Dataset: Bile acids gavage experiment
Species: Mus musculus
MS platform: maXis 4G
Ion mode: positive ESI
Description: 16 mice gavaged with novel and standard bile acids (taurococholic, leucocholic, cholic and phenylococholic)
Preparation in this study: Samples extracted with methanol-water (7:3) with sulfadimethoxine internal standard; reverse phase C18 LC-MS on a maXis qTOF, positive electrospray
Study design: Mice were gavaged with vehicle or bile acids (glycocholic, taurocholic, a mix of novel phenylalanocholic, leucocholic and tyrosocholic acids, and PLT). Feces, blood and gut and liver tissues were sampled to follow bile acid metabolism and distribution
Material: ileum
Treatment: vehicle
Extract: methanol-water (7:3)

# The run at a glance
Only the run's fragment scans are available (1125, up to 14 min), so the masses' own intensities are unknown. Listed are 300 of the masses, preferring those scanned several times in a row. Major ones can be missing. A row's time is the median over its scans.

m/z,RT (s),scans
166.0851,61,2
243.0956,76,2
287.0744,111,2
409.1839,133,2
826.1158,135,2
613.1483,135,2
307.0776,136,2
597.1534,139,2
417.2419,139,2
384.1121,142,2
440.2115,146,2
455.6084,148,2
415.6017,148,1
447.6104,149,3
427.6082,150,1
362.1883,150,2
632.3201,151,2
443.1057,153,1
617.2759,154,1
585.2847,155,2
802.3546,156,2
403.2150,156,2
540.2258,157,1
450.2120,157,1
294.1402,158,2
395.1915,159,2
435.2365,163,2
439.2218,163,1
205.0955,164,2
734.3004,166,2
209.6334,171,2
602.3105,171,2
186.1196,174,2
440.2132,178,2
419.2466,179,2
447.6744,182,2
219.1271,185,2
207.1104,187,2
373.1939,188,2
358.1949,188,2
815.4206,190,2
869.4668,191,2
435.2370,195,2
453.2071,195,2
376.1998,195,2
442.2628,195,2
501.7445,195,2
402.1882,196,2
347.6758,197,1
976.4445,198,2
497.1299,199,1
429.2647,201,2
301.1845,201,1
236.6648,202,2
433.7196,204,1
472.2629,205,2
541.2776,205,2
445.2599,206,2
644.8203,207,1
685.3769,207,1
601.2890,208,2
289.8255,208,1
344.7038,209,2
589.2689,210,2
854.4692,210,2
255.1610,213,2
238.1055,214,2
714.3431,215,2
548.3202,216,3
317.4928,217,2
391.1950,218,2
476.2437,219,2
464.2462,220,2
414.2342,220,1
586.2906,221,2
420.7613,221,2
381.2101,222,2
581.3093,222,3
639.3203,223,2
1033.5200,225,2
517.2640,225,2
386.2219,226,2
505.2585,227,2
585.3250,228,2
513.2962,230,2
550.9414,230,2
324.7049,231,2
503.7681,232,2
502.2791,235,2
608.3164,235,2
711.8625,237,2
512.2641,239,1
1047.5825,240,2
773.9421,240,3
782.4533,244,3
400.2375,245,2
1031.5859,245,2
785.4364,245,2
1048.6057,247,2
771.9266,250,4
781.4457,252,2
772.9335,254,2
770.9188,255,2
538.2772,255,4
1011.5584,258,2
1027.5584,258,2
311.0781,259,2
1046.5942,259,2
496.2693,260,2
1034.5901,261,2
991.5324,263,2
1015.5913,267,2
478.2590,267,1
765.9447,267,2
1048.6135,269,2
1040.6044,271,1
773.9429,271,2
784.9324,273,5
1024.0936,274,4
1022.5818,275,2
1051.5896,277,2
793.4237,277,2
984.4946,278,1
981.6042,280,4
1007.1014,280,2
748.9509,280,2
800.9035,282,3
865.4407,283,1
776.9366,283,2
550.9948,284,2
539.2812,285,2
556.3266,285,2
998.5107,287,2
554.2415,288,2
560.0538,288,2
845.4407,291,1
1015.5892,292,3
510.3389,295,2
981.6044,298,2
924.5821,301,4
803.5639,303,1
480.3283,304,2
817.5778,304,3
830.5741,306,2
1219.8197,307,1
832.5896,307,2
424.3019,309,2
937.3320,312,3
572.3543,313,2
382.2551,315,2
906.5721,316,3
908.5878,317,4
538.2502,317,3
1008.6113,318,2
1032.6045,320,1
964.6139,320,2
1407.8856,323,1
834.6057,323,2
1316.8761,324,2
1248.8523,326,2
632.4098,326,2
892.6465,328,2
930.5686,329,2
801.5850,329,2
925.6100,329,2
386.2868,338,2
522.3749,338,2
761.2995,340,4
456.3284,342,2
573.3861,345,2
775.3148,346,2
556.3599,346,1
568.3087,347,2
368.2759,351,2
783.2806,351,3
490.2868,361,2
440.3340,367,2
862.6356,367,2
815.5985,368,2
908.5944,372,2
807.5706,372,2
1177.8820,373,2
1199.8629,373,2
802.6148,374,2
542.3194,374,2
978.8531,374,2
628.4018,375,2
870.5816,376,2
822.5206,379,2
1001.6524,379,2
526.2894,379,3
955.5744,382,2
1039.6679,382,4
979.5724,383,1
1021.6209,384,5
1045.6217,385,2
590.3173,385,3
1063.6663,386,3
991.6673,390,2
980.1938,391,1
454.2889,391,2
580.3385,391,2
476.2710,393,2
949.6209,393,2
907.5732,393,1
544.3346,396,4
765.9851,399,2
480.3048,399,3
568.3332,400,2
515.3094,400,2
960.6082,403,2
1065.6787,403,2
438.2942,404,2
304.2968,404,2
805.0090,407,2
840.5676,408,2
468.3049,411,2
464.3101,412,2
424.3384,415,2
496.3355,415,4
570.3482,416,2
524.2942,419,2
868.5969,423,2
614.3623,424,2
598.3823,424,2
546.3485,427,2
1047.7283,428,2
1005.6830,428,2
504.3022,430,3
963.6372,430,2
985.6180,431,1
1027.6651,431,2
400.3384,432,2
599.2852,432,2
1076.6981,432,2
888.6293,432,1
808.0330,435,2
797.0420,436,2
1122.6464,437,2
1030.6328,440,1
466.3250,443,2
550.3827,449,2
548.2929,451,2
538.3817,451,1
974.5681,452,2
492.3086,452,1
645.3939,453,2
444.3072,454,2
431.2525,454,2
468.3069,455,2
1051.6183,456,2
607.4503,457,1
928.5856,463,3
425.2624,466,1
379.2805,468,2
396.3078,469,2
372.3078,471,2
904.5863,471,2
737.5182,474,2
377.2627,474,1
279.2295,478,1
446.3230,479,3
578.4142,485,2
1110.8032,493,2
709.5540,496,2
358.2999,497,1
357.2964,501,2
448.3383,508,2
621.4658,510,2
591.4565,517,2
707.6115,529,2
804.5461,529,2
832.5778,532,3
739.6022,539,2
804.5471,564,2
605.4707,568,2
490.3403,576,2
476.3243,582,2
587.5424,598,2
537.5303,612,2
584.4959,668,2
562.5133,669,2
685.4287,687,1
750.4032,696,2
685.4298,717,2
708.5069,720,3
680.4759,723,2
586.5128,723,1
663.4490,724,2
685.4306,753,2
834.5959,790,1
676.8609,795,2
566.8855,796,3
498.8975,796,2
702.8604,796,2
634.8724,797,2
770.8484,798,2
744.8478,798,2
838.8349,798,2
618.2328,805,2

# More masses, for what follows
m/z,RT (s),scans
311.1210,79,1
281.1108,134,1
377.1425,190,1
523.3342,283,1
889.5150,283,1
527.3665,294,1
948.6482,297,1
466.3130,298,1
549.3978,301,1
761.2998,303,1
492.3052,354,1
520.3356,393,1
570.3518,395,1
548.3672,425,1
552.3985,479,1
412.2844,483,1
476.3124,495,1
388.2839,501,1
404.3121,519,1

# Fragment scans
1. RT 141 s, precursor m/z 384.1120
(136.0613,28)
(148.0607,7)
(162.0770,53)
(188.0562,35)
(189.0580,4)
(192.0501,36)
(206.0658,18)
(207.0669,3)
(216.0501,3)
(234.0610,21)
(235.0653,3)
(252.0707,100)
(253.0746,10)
Level 2: S-N6-succinyladenosine | C14H17N5O8 | [M+H]+ | O=C(O)CC(Nc1ncnc2c1ncn2C1OC(CO)C(O)C1O)C(=O)O No standard was run, so an isomer is possible.
Peak formulas, by exact mass: m/z 136.0613 C5H6N5+ protonated adenine; m/z 162.0770 C7H8N5+; m/z 188.0562 C8H6N5O+; m/z 192.0501 C6H10NO6+; m/z 206.0658 C7H12NO6+; m/z 252.0707 C8H14NO8+

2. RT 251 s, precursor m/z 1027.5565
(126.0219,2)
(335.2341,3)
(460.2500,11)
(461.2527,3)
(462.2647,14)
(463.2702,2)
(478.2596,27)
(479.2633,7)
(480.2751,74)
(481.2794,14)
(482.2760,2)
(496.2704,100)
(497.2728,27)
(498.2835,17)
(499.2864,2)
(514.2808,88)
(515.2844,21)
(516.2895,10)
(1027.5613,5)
[2M+H]+ of C26H43NO7S; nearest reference CC(C=CC(=O)NCCS(=O)(=O)O)C1CCC2C3C(O)C(O)C4CC(O)CCC4(C)C3CCC12C, or a close isomer. The spectrum does not separate it from CC(CCC(=O)NCCS(=O)(=O)O)C1CCC2C3C(O)CC4CC(=O)CCC4(C)C3CC(O)C12C.
Peak formulas, by exact mass: m/z 126.0219 C2H8NO3S+; m/z 460.2500 C26H38NO4S+; m/z 1027.5613 C52H87N2O14S2+ (precursor)

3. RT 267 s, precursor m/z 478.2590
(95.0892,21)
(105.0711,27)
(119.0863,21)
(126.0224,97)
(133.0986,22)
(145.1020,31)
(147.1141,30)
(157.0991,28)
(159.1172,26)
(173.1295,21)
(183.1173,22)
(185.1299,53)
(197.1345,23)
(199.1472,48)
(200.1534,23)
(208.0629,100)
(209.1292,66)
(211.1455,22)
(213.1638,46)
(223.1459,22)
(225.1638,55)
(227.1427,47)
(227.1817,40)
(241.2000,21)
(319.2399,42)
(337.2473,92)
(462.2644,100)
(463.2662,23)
Tentatively CC(CCC(=O)NCCS(=O)(=O)O)C1CCC2C3C(O)CC4CC(=O)CCC4(C)C3CC(O)C12C or a related isomer (C26H43NO7S, [M+H-2H2O]+).

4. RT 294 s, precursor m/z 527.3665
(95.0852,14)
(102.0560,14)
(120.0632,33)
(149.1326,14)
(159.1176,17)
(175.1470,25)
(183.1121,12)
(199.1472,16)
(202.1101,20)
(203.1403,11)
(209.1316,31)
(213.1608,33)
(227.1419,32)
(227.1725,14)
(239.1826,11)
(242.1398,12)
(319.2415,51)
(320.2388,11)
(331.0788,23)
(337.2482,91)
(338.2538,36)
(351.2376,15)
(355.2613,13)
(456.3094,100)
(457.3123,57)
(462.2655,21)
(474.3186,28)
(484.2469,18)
Tentatively Thr-CA, CC(O)C(NC(=O)CCC(C)C1CCC2C3C(O)CC4CC(O)CCC4(C)C3CC(O)C12C)C(=O)O or a related isomer (C28H47NO7, [M+NH4]+).
Peak formulas, by exact mass: m/z 95.0852 C7H11+; m/z 149.1326 C11H17+; m/z 159.1176 C12H15+; m/z 175.1470 C13H19+; m/z 183.1121 C9H15N2O2+; m/z 199.1472 C15H19+; m/z 202.1101 C12H14N2O+•; m/z 209.1316 C16H17+; m/z 227.1419 C16H19O+; m/z 337.2482 C19H33N2O3+; m/z 351.2376 C17H35O7+; m/z 456.3094 C28H42NO4+; m/z 474.3186 C28H44NO5+ (2 H2O + NH3 lost)
Structure candidates for C28H47NO7 [M+NH4]+, most likely first: Thr-CA, CC(O)C(NC(=O)CCC(C)C1CCC2C3C(O)CC4CC(O)CCC4(C)C3CC(O)C12C)C(=O)O, p=0.47; Thr-bMCA, CC(O)C(NC(=O)CCC(C)C1CCC2C3C(O)C(O)C4CC(O)CCC4(C)C3CCC12C)C(=O)O (in silico), p=0.03; other, p=0.50

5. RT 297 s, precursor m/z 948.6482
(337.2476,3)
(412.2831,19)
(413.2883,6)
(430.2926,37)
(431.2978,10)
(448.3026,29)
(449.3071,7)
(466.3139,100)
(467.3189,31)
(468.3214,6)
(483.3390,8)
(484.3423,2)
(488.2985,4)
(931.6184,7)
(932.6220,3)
Tentatively glycocholic acid, CC(CCC(=O)NCC(=O)O)C1CCC2C3C(O)CC4CC(O)CCC4(C)C3CC(O)C12C or a related isomer (C26H43NO6, [2M+NH4]+). Another ion of the same compound would help confirm this.
Peak formulas, by exact mass: m/z 412.2831 C26H38NO3+; m/z 466.3139 C26H44NO6+; m/z 488.2985 C28H42NO6+

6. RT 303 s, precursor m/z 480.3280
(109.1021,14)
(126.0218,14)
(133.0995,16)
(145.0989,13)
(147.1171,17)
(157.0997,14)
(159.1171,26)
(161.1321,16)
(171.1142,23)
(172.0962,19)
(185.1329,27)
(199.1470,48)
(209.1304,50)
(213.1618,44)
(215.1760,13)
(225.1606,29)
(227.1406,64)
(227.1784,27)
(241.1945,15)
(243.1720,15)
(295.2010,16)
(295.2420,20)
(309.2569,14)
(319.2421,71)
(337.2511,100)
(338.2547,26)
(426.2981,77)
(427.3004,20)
Level 2: Ala-CA | C27H45NO6 | [M+H]+ | C12(C)CCC(O)CC1CC(O)C1C2CC(O)C2(C)C(C(C)CCC(=O)NC(C)C(=O)O)CCC12 No standard was run, so an isomer is possible.
Peak formulas, by exact mass: m/z 147.1171 C11H15+; m/z 159.1171 C12H15+; m/z 161.1321 C12H17+; m/z 172.0962 C8H14NO3+; m/z 185.1329 C14H17+; m/z 199.1470 C15H19+; m/z 227.1784 C17H23+; m/z 241.1945 C18H25+; m/z 319.2421 C24H31+; m/z 337.2511 C24H33O+; m/z 426.2981 C27H40NO3+ (3 H2O lost)

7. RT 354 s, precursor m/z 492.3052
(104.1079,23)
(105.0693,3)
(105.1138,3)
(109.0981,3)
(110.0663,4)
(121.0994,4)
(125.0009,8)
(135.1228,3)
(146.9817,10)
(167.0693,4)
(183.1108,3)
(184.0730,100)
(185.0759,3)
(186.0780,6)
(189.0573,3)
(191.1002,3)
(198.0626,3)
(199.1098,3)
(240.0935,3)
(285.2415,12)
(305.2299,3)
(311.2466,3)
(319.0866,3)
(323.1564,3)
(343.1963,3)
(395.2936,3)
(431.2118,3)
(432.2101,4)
Likely the lipid LPC 16:2 (C24H46NO7P, [M+H]+). This scan alone may not settle the call.
Peak formulas, by exact mass: m/z 184.0730 C5H15NO4P+; m/z 285.2415 C17H33O3+

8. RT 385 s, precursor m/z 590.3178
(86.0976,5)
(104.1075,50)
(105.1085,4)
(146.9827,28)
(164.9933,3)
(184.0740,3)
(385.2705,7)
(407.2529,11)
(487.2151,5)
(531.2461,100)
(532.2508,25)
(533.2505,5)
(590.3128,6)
Tentatively the lipid LPC 22:6 (C30H50NO7P, [M+Na]+).
Peak formulas, by exact mass: m/z 104.1075 C5H14NO+; m/z 407.2529 C18H41NaO6P+; m/z 531.2461 C27H41NaO7P+ (C3H9N lost)

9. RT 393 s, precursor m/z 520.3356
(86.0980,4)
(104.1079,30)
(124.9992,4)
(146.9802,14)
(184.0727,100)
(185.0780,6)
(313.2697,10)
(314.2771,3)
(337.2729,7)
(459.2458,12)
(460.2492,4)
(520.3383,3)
Tentatively the lipid LPC 18:2 (C26H50NO7P, [M+H]+).
Peak formulas, by exact mass: m/z 184.0727 C5H15NO4P+; m/z 337.2729 C21H37O3+; m/z 520.3383 C26H51NO7P+ (precursor)

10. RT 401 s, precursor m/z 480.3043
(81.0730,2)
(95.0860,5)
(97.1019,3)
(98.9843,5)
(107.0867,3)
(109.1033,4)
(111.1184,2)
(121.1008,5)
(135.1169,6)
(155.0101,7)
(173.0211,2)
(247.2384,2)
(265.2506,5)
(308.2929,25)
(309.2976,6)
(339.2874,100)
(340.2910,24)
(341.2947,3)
Lipid: LPE 18:1 (C23H46NO7P, [M+H]+). Double-bond position and branching are not determined.
Peak formulas, by exact mass: m/z 95.0860 C7H11+; m/z 98.9843 H4O4P+; m/z 121.1008 C9H13+; m/z 135.1169 C10H15+; m/z 155.0101 C3H8O5P+; m/z 308.2929 C20H38NO+; m/z 339.2874 C21H39O3+

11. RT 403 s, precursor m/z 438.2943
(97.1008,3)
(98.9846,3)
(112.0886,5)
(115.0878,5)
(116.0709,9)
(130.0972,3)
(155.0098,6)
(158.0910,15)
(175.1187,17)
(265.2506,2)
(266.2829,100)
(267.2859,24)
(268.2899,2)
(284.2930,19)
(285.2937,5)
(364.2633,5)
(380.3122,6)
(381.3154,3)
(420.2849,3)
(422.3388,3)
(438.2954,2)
Tentatively the lipid LPE O-16:1 (C21H44NO6P, [M+H]+). This scan alone may not settle the call.
Peak formulas, by exact mass: m/z 116.0709 C5H10NO2+; m/z 155.0098 C3H8O5P+; m/z 266.2829 C18H36N+; m/z 438.2954 C21H45NO6P+ (precursor)

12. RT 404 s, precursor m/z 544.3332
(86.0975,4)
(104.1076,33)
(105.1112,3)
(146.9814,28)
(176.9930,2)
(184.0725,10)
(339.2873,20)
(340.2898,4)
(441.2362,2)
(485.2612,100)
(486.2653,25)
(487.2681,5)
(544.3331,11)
Tentative: LPC 18:1 (C26H52NO7P, [M+Na]+). Belongs to lysophosphatidylcholine.
Peak formulas, by exact mass: m/z 104.1076 C5H14NO+; m/z 146.9814 C2H5NaO4P+; m/z 441.2362 C21H39NaO6P+; m/z 485.2612 C23H43NaO7P+ (C3H9N lost); m/z 544.3331 C26H52NNaO7P+ (precursor)

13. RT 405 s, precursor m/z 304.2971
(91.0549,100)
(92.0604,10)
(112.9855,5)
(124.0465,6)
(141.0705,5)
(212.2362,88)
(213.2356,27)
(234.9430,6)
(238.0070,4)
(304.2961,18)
Benzododecinium, CCCCCCCCCCCC[N+](C)(C)Cc1ccccc1 or a close isomer (C21H38N, [M]+).
Peak formulas, by exact mass: m/z 91.0549 C7H7+; m/z 212.2362 C14H30N+ (C7H8 lost); m/z 304.2961 C21H38N+ (precursor)

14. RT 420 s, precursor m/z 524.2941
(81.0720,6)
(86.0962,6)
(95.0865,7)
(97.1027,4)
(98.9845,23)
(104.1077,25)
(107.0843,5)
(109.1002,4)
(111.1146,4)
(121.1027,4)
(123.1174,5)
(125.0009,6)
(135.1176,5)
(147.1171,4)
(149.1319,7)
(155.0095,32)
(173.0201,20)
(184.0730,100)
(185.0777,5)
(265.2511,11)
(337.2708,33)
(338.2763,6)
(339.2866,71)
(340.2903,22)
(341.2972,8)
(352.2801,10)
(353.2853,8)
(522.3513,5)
Lipid LPS 18:1 (C24H46NO9P, [M+H]+); chains and positions are not fixed.
Peak formulas, by exact mass: m/z 86.0962 C5H12N+; m/z 98.9845 H4O4P+; m/z 104.1077 C5H14NO+; m/z 123.1174 C9H15+; m/z 135.1176 C10H15+; m/z 147.1171 C11H15+; m/z 149.1319 C11H17+; m/z 155.0095 C3H8O5P+; m/z 173.0201 C3H10O6P+; m/z 184.0730 C5H15NO4P+; m/z 265.2511 C18H33O+

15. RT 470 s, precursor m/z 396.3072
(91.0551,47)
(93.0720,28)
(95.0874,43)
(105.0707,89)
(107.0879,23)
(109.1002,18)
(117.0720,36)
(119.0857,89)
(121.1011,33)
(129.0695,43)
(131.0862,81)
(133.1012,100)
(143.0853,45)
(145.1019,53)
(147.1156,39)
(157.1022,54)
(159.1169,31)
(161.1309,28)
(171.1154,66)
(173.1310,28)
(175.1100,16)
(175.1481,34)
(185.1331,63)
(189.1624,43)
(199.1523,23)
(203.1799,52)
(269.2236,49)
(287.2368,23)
Tentatively the lipid MG 20:4 (C23H38O4, [M+NH4]+).
Peak formulas, by exact mass: m/z 105.0707 C8H9+; m/z 109.1002 C8H13+; m/z 119.0857 C9H11+; m/z 121.1011 C9H13+; m/z 129.0695 C10H9+; m/z 131.0862 C10H11+; m/z 133.1012 C10H13+; m/z 143.0853 C11H11+; m/z 145.1019 C11H13+; m/z 147.1156 C11H15+; m/z 159.1169 C12H15+; m/z 175.1481 C13H19+; m/z 185.1331 C14H17+; m/z 203.1799 C15H23+; m/z 287.2368 C20H31O+

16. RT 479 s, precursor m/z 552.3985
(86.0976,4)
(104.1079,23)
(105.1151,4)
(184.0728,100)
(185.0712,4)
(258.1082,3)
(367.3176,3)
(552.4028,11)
Lipid: LPC 20:0 (C28H58NO7P, [M+H]+). Branching and the place of the chain on the backbone are not determined.
Peak formulas, by exact mass: m/z 184.0728 C5H15NO4P+; m/z 552.4028 C28H59NO7P+ (precursor)

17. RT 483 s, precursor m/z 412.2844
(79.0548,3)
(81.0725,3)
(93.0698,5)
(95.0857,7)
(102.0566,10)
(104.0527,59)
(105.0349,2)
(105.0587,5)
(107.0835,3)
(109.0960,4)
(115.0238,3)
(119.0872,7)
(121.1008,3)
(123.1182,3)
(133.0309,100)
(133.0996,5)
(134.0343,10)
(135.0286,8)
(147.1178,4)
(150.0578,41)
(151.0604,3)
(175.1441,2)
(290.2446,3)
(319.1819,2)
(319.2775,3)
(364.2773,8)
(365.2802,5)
Tentatively the lipid FA 18:2 amide of methionine (C23H41NO3S, [M+H]+).
Peak formulas, by exact mass: m/z 93.0698 C7H9+; m/z 95.0857 C7H11+; m/z 104.0527 C4H10NS+; m/z 133.0309 C5H9O2S+; m/z 150.0578 C5H12NO2S+

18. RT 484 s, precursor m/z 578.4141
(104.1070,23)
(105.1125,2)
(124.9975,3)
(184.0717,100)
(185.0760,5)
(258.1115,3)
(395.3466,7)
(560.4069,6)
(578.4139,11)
lysophosphatidylcholine; LPC 22:1; C30H60NO7P; [M+H]+. The chain is known only by its carbons and double bonds.
Peak formulas, by exact mass: m/z 104.1070 C5H14NO+; m/z 560.4069 C30H59NO6P+ (H2O lost); m/z 578.4139 C30H61NO7P+ (precursor)

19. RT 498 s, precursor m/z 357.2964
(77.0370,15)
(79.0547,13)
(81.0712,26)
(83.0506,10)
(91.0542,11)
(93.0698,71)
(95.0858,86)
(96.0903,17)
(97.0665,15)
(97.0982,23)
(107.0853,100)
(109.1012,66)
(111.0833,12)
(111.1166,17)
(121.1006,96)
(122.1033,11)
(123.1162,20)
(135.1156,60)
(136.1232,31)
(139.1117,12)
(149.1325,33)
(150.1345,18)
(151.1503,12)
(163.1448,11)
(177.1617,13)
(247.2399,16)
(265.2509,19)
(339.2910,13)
Tentative: MG 18:1 (C21H40O4, [M+H]+).
Peak formulas, by exact mass: m/z 93.0698 C7H9+; m/z 95.0858 C7H11+; m/z 107.0853 C8H11+; m/z 109.1012 C8H13+; m/z 111.1166 C8H15+; m/z 121.1006 C9H13+; m/z 123.1162 C9H15+; m/z 139.1117 C9H15O+; m/z 149.1325 C11H17+; m/z 265.2509 C18H33O+ (C3H8O3 lost)

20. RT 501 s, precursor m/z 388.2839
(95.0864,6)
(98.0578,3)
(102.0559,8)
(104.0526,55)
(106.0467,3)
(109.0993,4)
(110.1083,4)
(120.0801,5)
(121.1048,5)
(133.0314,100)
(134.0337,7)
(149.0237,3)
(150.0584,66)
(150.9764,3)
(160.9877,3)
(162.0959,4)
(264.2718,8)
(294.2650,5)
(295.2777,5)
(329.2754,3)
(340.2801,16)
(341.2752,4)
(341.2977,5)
Likely Met-C16:0, CCCCCCCCCCCCCCCC(=O)NC(CCSC)C(=O)O or a close isomer (C21H41NO3S, [M+H]+). Likely class: Carboxylic acids and derivatives.
Peak formulas, by exact mass: m/z 104.0526 C4H10NS+; m/z 120.0801 C8H10N+; m/z 133.0314 C5H9O2S+; m/z 150.0584 C5H12NO2S+

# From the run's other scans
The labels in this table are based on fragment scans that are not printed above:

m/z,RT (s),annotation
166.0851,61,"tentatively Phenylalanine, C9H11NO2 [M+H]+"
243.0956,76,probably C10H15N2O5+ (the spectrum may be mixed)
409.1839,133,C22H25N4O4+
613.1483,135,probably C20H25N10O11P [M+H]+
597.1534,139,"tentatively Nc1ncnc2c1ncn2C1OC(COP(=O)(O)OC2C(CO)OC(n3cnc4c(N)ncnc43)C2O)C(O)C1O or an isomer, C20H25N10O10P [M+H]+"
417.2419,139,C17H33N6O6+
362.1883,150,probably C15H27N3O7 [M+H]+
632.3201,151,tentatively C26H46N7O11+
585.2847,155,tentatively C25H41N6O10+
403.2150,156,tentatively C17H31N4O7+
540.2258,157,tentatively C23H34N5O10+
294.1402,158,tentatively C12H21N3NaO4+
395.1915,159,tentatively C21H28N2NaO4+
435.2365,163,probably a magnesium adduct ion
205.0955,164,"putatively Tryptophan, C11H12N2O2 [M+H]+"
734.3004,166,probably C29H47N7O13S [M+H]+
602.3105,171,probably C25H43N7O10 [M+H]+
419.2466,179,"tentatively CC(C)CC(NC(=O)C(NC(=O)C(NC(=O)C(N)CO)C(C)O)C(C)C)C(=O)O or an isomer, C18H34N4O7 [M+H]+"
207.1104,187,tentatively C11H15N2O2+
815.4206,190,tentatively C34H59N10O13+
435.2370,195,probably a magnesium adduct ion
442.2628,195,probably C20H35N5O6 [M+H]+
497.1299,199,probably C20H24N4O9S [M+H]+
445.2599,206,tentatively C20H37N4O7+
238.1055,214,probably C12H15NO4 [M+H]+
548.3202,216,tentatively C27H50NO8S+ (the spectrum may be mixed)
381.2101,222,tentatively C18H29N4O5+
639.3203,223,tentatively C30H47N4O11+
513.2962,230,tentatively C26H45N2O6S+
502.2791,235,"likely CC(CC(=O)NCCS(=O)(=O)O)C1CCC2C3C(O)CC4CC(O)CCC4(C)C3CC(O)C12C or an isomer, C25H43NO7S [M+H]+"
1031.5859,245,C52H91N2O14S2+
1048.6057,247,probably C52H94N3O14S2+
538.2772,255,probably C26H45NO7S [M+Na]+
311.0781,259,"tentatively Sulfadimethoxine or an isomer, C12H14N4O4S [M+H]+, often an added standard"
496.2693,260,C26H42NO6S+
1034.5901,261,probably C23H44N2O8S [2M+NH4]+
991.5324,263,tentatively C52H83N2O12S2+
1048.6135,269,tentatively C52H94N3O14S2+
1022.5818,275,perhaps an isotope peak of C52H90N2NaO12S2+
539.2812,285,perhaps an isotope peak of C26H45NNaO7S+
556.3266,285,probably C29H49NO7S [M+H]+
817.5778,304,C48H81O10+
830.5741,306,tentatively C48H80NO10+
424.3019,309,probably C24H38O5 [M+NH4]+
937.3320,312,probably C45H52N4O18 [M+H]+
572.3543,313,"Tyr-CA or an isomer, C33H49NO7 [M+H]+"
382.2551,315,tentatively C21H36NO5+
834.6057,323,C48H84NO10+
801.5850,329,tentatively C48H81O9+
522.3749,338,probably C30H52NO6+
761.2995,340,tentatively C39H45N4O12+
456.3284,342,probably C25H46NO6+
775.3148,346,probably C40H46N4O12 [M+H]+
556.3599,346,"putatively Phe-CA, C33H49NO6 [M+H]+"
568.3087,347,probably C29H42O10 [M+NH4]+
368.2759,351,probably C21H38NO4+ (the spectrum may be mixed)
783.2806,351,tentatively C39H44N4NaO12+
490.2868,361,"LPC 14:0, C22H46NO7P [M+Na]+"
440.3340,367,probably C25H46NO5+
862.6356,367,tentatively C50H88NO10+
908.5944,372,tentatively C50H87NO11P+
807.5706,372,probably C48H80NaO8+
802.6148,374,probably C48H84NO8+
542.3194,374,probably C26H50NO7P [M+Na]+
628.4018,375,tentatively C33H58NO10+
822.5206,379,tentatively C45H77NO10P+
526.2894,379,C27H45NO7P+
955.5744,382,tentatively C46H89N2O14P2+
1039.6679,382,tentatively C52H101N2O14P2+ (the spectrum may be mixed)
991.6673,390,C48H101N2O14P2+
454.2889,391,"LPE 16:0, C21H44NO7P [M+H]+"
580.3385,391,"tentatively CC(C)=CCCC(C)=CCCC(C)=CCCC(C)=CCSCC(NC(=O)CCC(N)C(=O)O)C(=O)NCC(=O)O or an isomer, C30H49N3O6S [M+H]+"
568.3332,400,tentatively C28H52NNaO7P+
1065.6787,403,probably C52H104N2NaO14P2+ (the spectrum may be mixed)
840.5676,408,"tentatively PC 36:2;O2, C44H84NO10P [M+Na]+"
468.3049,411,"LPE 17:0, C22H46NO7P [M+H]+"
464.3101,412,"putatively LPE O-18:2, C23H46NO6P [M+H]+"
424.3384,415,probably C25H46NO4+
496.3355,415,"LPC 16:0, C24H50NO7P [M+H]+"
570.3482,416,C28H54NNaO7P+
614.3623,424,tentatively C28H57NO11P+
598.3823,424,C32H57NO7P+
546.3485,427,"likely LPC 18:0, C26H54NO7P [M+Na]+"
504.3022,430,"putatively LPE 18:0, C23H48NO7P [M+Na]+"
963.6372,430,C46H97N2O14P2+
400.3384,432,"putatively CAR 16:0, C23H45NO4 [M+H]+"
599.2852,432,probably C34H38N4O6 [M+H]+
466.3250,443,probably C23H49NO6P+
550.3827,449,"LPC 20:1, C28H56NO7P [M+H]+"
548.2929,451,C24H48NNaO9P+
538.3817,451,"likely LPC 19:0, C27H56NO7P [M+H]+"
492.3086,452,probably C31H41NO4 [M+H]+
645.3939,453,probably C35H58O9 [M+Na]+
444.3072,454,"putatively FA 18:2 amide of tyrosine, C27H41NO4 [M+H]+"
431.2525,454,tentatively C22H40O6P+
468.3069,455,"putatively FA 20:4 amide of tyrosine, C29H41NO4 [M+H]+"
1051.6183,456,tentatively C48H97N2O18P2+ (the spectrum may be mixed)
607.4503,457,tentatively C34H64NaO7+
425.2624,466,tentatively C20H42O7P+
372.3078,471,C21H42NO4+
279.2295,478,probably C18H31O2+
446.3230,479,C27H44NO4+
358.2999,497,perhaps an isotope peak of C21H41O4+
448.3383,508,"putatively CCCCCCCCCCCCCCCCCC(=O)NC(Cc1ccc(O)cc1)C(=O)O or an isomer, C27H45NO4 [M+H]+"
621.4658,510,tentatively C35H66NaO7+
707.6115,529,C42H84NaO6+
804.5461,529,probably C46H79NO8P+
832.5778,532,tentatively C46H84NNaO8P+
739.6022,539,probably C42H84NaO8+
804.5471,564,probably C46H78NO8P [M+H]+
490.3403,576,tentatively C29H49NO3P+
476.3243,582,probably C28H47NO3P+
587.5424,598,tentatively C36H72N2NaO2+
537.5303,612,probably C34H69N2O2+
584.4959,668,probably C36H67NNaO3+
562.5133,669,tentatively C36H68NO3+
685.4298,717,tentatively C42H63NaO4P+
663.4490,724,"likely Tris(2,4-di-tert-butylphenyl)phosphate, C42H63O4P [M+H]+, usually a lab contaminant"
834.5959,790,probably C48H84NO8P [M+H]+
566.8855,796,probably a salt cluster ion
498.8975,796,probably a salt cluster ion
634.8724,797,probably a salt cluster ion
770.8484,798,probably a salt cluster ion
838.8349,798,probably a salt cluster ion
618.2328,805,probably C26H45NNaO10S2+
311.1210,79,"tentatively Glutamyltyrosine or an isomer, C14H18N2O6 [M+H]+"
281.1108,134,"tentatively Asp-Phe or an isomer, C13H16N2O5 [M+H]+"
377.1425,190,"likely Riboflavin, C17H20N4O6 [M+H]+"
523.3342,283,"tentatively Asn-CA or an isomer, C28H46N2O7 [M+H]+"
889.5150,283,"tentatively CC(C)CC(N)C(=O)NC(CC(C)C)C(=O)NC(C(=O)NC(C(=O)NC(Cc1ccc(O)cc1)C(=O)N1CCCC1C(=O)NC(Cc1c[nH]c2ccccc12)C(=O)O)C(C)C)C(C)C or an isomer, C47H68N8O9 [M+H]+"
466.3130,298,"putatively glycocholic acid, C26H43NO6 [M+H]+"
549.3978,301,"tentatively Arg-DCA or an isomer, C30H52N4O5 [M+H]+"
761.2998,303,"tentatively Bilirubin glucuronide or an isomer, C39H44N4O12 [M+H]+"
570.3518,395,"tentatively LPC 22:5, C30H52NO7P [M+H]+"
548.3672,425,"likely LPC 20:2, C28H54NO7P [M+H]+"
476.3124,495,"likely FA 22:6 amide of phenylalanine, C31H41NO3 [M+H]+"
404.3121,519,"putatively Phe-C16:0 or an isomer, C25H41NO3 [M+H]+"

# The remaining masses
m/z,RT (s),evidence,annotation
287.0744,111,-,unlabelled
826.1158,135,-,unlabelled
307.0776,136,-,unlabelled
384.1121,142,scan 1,"putatively S-N6-succinyladenosine, C14H17N5O8 [M+H]+"
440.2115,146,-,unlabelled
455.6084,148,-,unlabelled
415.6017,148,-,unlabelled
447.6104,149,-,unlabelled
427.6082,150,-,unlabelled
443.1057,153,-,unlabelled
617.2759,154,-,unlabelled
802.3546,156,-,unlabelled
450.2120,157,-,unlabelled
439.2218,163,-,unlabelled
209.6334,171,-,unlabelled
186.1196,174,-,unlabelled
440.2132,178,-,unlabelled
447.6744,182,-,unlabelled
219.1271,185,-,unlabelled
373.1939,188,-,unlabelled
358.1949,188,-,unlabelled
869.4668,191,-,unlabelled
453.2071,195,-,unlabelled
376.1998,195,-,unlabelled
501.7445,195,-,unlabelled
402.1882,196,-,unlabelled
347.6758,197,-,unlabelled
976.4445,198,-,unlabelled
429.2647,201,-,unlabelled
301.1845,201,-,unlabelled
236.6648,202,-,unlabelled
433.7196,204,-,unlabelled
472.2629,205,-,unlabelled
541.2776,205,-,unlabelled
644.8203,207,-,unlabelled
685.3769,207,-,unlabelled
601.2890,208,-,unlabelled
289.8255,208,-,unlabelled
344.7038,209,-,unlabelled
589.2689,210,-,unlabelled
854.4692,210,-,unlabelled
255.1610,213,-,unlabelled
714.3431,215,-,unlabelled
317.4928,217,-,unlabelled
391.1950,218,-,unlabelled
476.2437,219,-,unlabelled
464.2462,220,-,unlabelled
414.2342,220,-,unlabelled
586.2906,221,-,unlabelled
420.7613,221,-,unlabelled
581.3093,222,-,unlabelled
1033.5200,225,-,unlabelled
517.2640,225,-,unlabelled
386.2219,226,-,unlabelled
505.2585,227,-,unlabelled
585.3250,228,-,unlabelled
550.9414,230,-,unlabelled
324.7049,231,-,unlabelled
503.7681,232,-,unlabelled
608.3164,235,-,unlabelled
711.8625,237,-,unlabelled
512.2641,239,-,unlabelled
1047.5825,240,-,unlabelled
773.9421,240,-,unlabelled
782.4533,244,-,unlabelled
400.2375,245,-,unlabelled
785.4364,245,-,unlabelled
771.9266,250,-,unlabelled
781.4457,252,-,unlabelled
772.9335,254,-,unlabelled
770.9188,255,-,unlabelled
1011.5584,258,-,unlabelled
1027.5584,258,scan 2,"tentatively CC(C=CC(=O)NCCS(=O)(=O)O)C1CCC2C3C(O)C(O)C4CC(O)CCC4(C)C3CCC12C or an isomer, C26H43NO7S [2M+H]+"
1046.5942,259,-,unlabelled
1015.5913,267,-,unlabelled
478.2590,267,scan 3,"tentatively CC(CCC(=O)NCCS(=O)(=O)O)C1CCC2C3C(O)CC4CC(=O)CCC4(C)C3CC(O)C12C or an isomer, C26H43NO7S [M+H-2H2O]+"
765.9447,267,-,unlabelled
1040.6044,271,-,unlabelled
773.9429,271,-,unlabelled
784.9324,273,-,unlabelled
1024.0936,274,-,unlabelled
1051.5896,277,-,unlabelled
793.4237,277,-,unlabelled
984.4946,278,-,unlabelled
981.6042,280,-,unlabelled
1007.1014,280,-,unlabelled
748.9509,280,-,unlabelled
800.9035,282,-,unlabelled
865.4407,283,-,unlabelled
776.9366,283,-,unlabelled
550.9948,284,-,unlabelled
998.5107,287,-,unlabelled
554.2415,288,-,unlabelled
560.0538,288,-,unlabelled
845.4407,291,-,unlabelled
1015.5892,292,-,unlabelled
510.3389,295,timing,probably [M+H]+ of the molecule that gives 527.3665 (tentatively Thr-CA or an isomer)
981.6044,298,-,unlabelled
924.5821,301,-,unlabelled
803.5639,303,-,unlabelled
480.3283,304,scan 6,"putatively Ala-CA, C27H45NO6 [M+H]+"
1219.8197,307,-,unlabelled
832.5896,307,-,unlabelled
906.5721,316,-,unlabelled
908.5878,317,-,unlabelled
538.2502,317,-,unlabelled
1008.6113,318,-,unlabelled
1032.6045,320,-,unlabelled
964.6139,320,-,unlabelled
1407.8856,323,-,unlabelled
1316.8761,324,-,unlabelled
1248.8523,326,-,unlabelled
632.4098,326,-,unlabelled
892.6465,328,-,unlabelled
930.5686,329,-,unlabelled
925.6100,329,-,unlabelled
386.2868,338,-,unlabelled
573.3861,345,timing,probably [M+NH4]+ of the molecule that gives 556.3599 (putatively Phe-CA)
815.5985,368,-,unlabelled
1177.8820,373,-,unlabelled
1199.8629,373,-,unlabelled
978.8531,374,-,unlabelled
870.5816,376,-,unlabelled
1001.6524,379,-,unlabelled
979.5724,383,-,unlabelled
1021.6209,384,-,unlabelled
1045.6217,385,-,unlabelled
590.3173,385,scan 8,"tentatively LPC 22:6, C30H50NO7P [M+Na]+"
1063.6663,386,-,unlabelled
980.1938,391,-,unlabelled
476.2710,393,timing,probably [M+Na]+ of the molecule that gives 454.2889 (LPE 16:0)
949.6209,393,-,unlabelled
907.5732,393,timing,probably [2M+H]+ of the molecule that gives 454.2889 (LPE 16:0)
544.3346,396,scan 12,"tentatively LPC 18:1 or an isomer, C26H52NO7P [M+Na]+"
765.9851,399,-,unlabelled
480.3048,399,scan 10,"LPE 18:1, C23H46NO7P [M+H]+"
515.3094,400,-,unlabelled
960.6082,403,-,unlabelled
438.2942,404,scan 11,"tentatively LPE O-16:1, C21H44NO6P [M+H]+"
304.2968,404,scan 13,"Benzododecinium or an isomer, C21H38N [M]+, usually a lab contaminant"
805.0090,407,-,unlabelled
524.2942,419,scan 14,"LPS 18:1, C24H46NO9P [M+H]+"
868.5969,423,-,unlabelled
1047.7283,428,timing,probably [2M+H]+ of the molecule that gives 546.3485 (likely LPC 18:0)
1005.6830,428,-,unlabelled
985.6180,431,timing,probably [2M+Na]+ of the molecule that gives 504.3022 (putatively LPE 18:0)
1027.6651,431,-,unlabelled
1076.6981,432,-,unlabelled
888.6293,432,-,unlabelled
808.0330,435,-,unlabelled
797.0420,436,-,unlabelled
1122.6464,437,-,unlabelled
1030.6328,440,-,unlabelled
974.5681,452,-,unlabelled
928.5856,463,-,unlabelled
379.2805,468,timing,probably [M+H]+ of the molecule that gives 396.3078 (tentatively MG 20:4)
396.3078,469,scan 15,"tentatively MG 20:4, C23H38O4 [M+NH4]+"
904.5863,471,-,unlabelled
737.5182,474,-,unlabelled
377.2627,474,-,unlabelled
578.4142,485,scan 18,"LPC 22:1, C30H60NO7P [M+H]+"
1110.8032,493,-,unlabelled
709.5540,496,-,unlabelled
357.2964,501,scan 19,"tentatively MG 18:1 or an isomer, C21H40O4 [M+H]+"
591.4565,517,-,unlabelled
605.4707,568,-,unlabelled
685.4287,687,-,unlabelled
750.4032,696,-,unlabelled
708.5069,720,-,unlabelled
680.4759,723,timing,"probably [M+NH4]+ of the molecule that gives 663.4490 (likely Tris(2,4-di-tert-butylphenyl)phosphate), usually a lab contaminant"
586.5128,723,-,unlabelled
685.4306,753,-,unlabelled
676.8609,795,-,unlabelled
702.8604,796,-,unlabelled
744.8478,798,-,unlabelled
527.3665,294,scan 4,"tentatively Thr-CA or an isomer, C28H47NO7 [M+NH4]+"
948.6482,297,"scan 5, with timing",probably [2M+NH4]+ of the molecule that gives 466.3130 (putatively glycocholic acid)
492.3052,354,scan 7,"likely LPC 16:2, C24H46NO7P [M+H]+"
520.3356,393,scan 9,"tentatively LPC 18:2, C26H50NO7P [M+H]+"
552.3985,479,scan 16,"LPC 20:0, C28H58NO7P [M+H]+"
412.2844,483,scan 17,"tentatively FA 18:2 amide of methionine, C23H41NO3S [M+H]+"
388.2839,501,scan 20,"likely Met-C16:0 or an isomer, C21H41NO3S [M+H]+"

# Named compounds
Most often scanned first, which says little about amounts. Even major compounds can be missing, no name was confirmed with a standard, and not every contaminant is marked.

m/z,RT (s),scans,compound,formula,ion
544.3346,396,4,tentatively LPC 18:1 or an isomer,C26H52NO7P,[M+Na]+
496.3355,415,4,LPC 16:0,C24H50NO7P,[M+H]+
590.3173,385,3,tentatively LPC 22:6,C30H50NO7P,[M+Na]+
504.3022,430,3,putatively LPE 18:0,C23H48NO7P,[M+Na]+
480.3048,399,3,LPE 18:1,C23H46NO7P,[M+H]+
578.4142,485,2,LPC 22:1,C30H60NO7P,[M+H]+
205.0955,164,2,putatively Tryptophan,C11H12N2O2,[M+H]+
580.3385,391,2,tentatively CC(C)=CCCC(C)=CCCC(C)=CCCC(C)=CCSCC(NC(=O)CCC(N)C(=O)O)C(=O)NCC(=O)O or an isomer,C30H49N3O6S,[M+H]+
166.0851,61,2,tentatively Phenylalanine,C9H11NO2,[M+H]+
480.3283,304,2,putatively Ala-CA,C27H45NO6,[M+H]+
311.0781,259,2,"tentatively Sulfadimethoxine or an isomer, often an added standard",C12H14N4O4S,[M+H]+
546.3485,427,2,likely LPC 18:0,C26H54NO7P,[M+Na]+
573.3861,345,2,putatively Phe-CA,C33H49NO6,probably [M+NH4]+
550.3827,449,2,LPC 20:1,C28H56NO7P,[M+H]+
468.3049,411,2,LPE 17:0,C22H46NO7P,[M+H]+
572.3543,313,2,Tyr-CA or an isomer,C33H49NO7,[M+H]+
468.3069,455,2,putatively FA 20:4 amide of tyrosine,C29H41NO4,[M+H]+
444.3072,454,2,putatively FA 18:2 amide of tyrosine,C27H41NO4,[M+H]+
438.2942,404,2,tentatively LPE O-16:1,C21H44NO6P,[M+H]+
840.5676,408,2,tentatively PC 36:2;O2,C44H84NO10P,[M+Na]+
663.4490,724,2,"likely Tris(2,4-di-tert-butylphenyl)phosphate, usually a lab contaminant",C42H63O4P,[M+H]+
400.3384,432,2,putatively CAR 16:0,C23H45NO4,[M+H]+
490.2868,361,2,LPC 14:0,C22H46NO7P,[M+Na]+
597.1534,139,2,tentatively Nc1ncnc2c1ncn2C1OC(COP(=O)(O)OC2C(CO)OC(n3cnc4c(N)ncnc43)C2O)C(O)C1O or an isomer,C20H25N10O10P,[M+H]+
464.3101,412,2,putatively LPE O-18:2,C23H46NO6P,[M+H]+
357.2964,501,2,tentatively MG 18:1 or an isomer,C21H40O4,[M+H]+
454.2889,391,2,LPE 16:0,C21H44NO7P,[M+H]+
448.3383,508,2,putatively CCCCCCCCCCCCCCCCCC(=O)NC(Cc1ccc(O)cc1)C(=O)O or an isomer,C27H45NO4,[M+H]+
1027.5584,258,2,tentatively CC(C=CC(=O)NCCS(=O)(=O)O)C1CCC2C3C(O)C(O)C4CC(O)CCC4(C)C3CCC12C or an isomer,C26H43NO7S,[2M+H]+
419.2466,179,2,tentatively CC(C)CC(NC(=O)C(NC(=O)C(NC(=O)C(N)CO)C(C)O)C(C)C)C(=O)O or an isomer,C18H34N4O7,[M+H]+
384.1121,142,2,putatively S-N6-succinyladenosine,C14H17N5O8,[M+H]+
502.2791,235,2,likely CC(CC(=O)NCCS(=O)(=O)O)C1CCC2C3C(O)CC4CC(O)CCC4(C)C3CC(O)C12C or an isomer,C25H43NO7S,[M+H]+
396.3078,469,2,tentatively MG 20:4,C23H38O4,[M+NH4]+
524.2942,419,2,LPS 18:1,C24H46NO9P,[M+H]+
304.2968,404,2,"Benzododecinium or an isomer, usually a lab contaminant",C21H38N,[M]+
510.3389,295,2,tentatively Thr-CA or an isomer,C28H47NO7,probably [M+H]+
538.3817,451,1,likely LPC 19:0,C27H56NO7P,[M+H]+
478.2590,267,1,tentatively CC(CCC(=O)NCCS(=O)(=O)O)C1CCC2C3C(O)CC4CC(=O)CCC4(C)C3CC(O)C12C or an isomer,C26H43NO7S,[M+H-2H2O]+
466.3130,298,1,putatively glycocholic acid,C26H43NO6,[M+H]+
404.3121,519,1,putatively Phe-C16:0 or an isomer,C25H41NO3,[M+H]+
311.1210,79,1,tentatively Glutamyltyrosine or an isomer,C14H18N2O6,[M+H]+
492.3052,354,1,likely LPC 16:2,C24H46NO7P,[M+H]+
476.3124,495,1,likely FA 22:6 amide of phenylalanine,C31H41NO3,[M+H]+
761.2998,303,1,tentatively Bilirubin glucuronide or an isomer,C39H44N4O12,[M+H]+
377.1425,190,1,likely Riboflavin,C17H20N4O6,[M+H]+
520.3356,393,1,tentatively LPC 18:2,C26H50NO7P,[M+H]+
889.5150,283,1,tentatively CC(C)CC(N)C(=O)NC(CC(C)C)C(=O)NC(C(=O)NC(C(=O)NC(Cc1ccc(O)cc1)C(=O)N1CCCC1C(=O)NC(Cc1c[nH]c2ccccc12)C(=O)O)C(C)C)C(C)C or an isomer,C47H68N8O9,[M+H]+
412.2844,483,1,tentatively FA 18:2 amide of methionine,C23H41NO3S,[M+H]+
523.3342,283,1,tentatively Asn-CA or an isomer,C28H46N2O7,[M+H]+
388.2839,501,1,likely Met-C16:0 or an isomer,C21H41NO3S,[M+H]+
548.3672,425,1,likely LPC 20:2,C28H54NO7P,[M+H]+
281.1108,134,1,tentatively Asp-Phe or an isomer,C13H16N2O5,[M+H]+
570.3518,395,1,tentatively LPC 22:5,C30H52NO7P,[M+H]+
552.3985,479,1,LPC 20:0,C28H58NO7P,[M+H]+
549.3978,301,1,tentatively Arg-DCA or an isomer,C30H52N4O5,[M+H]+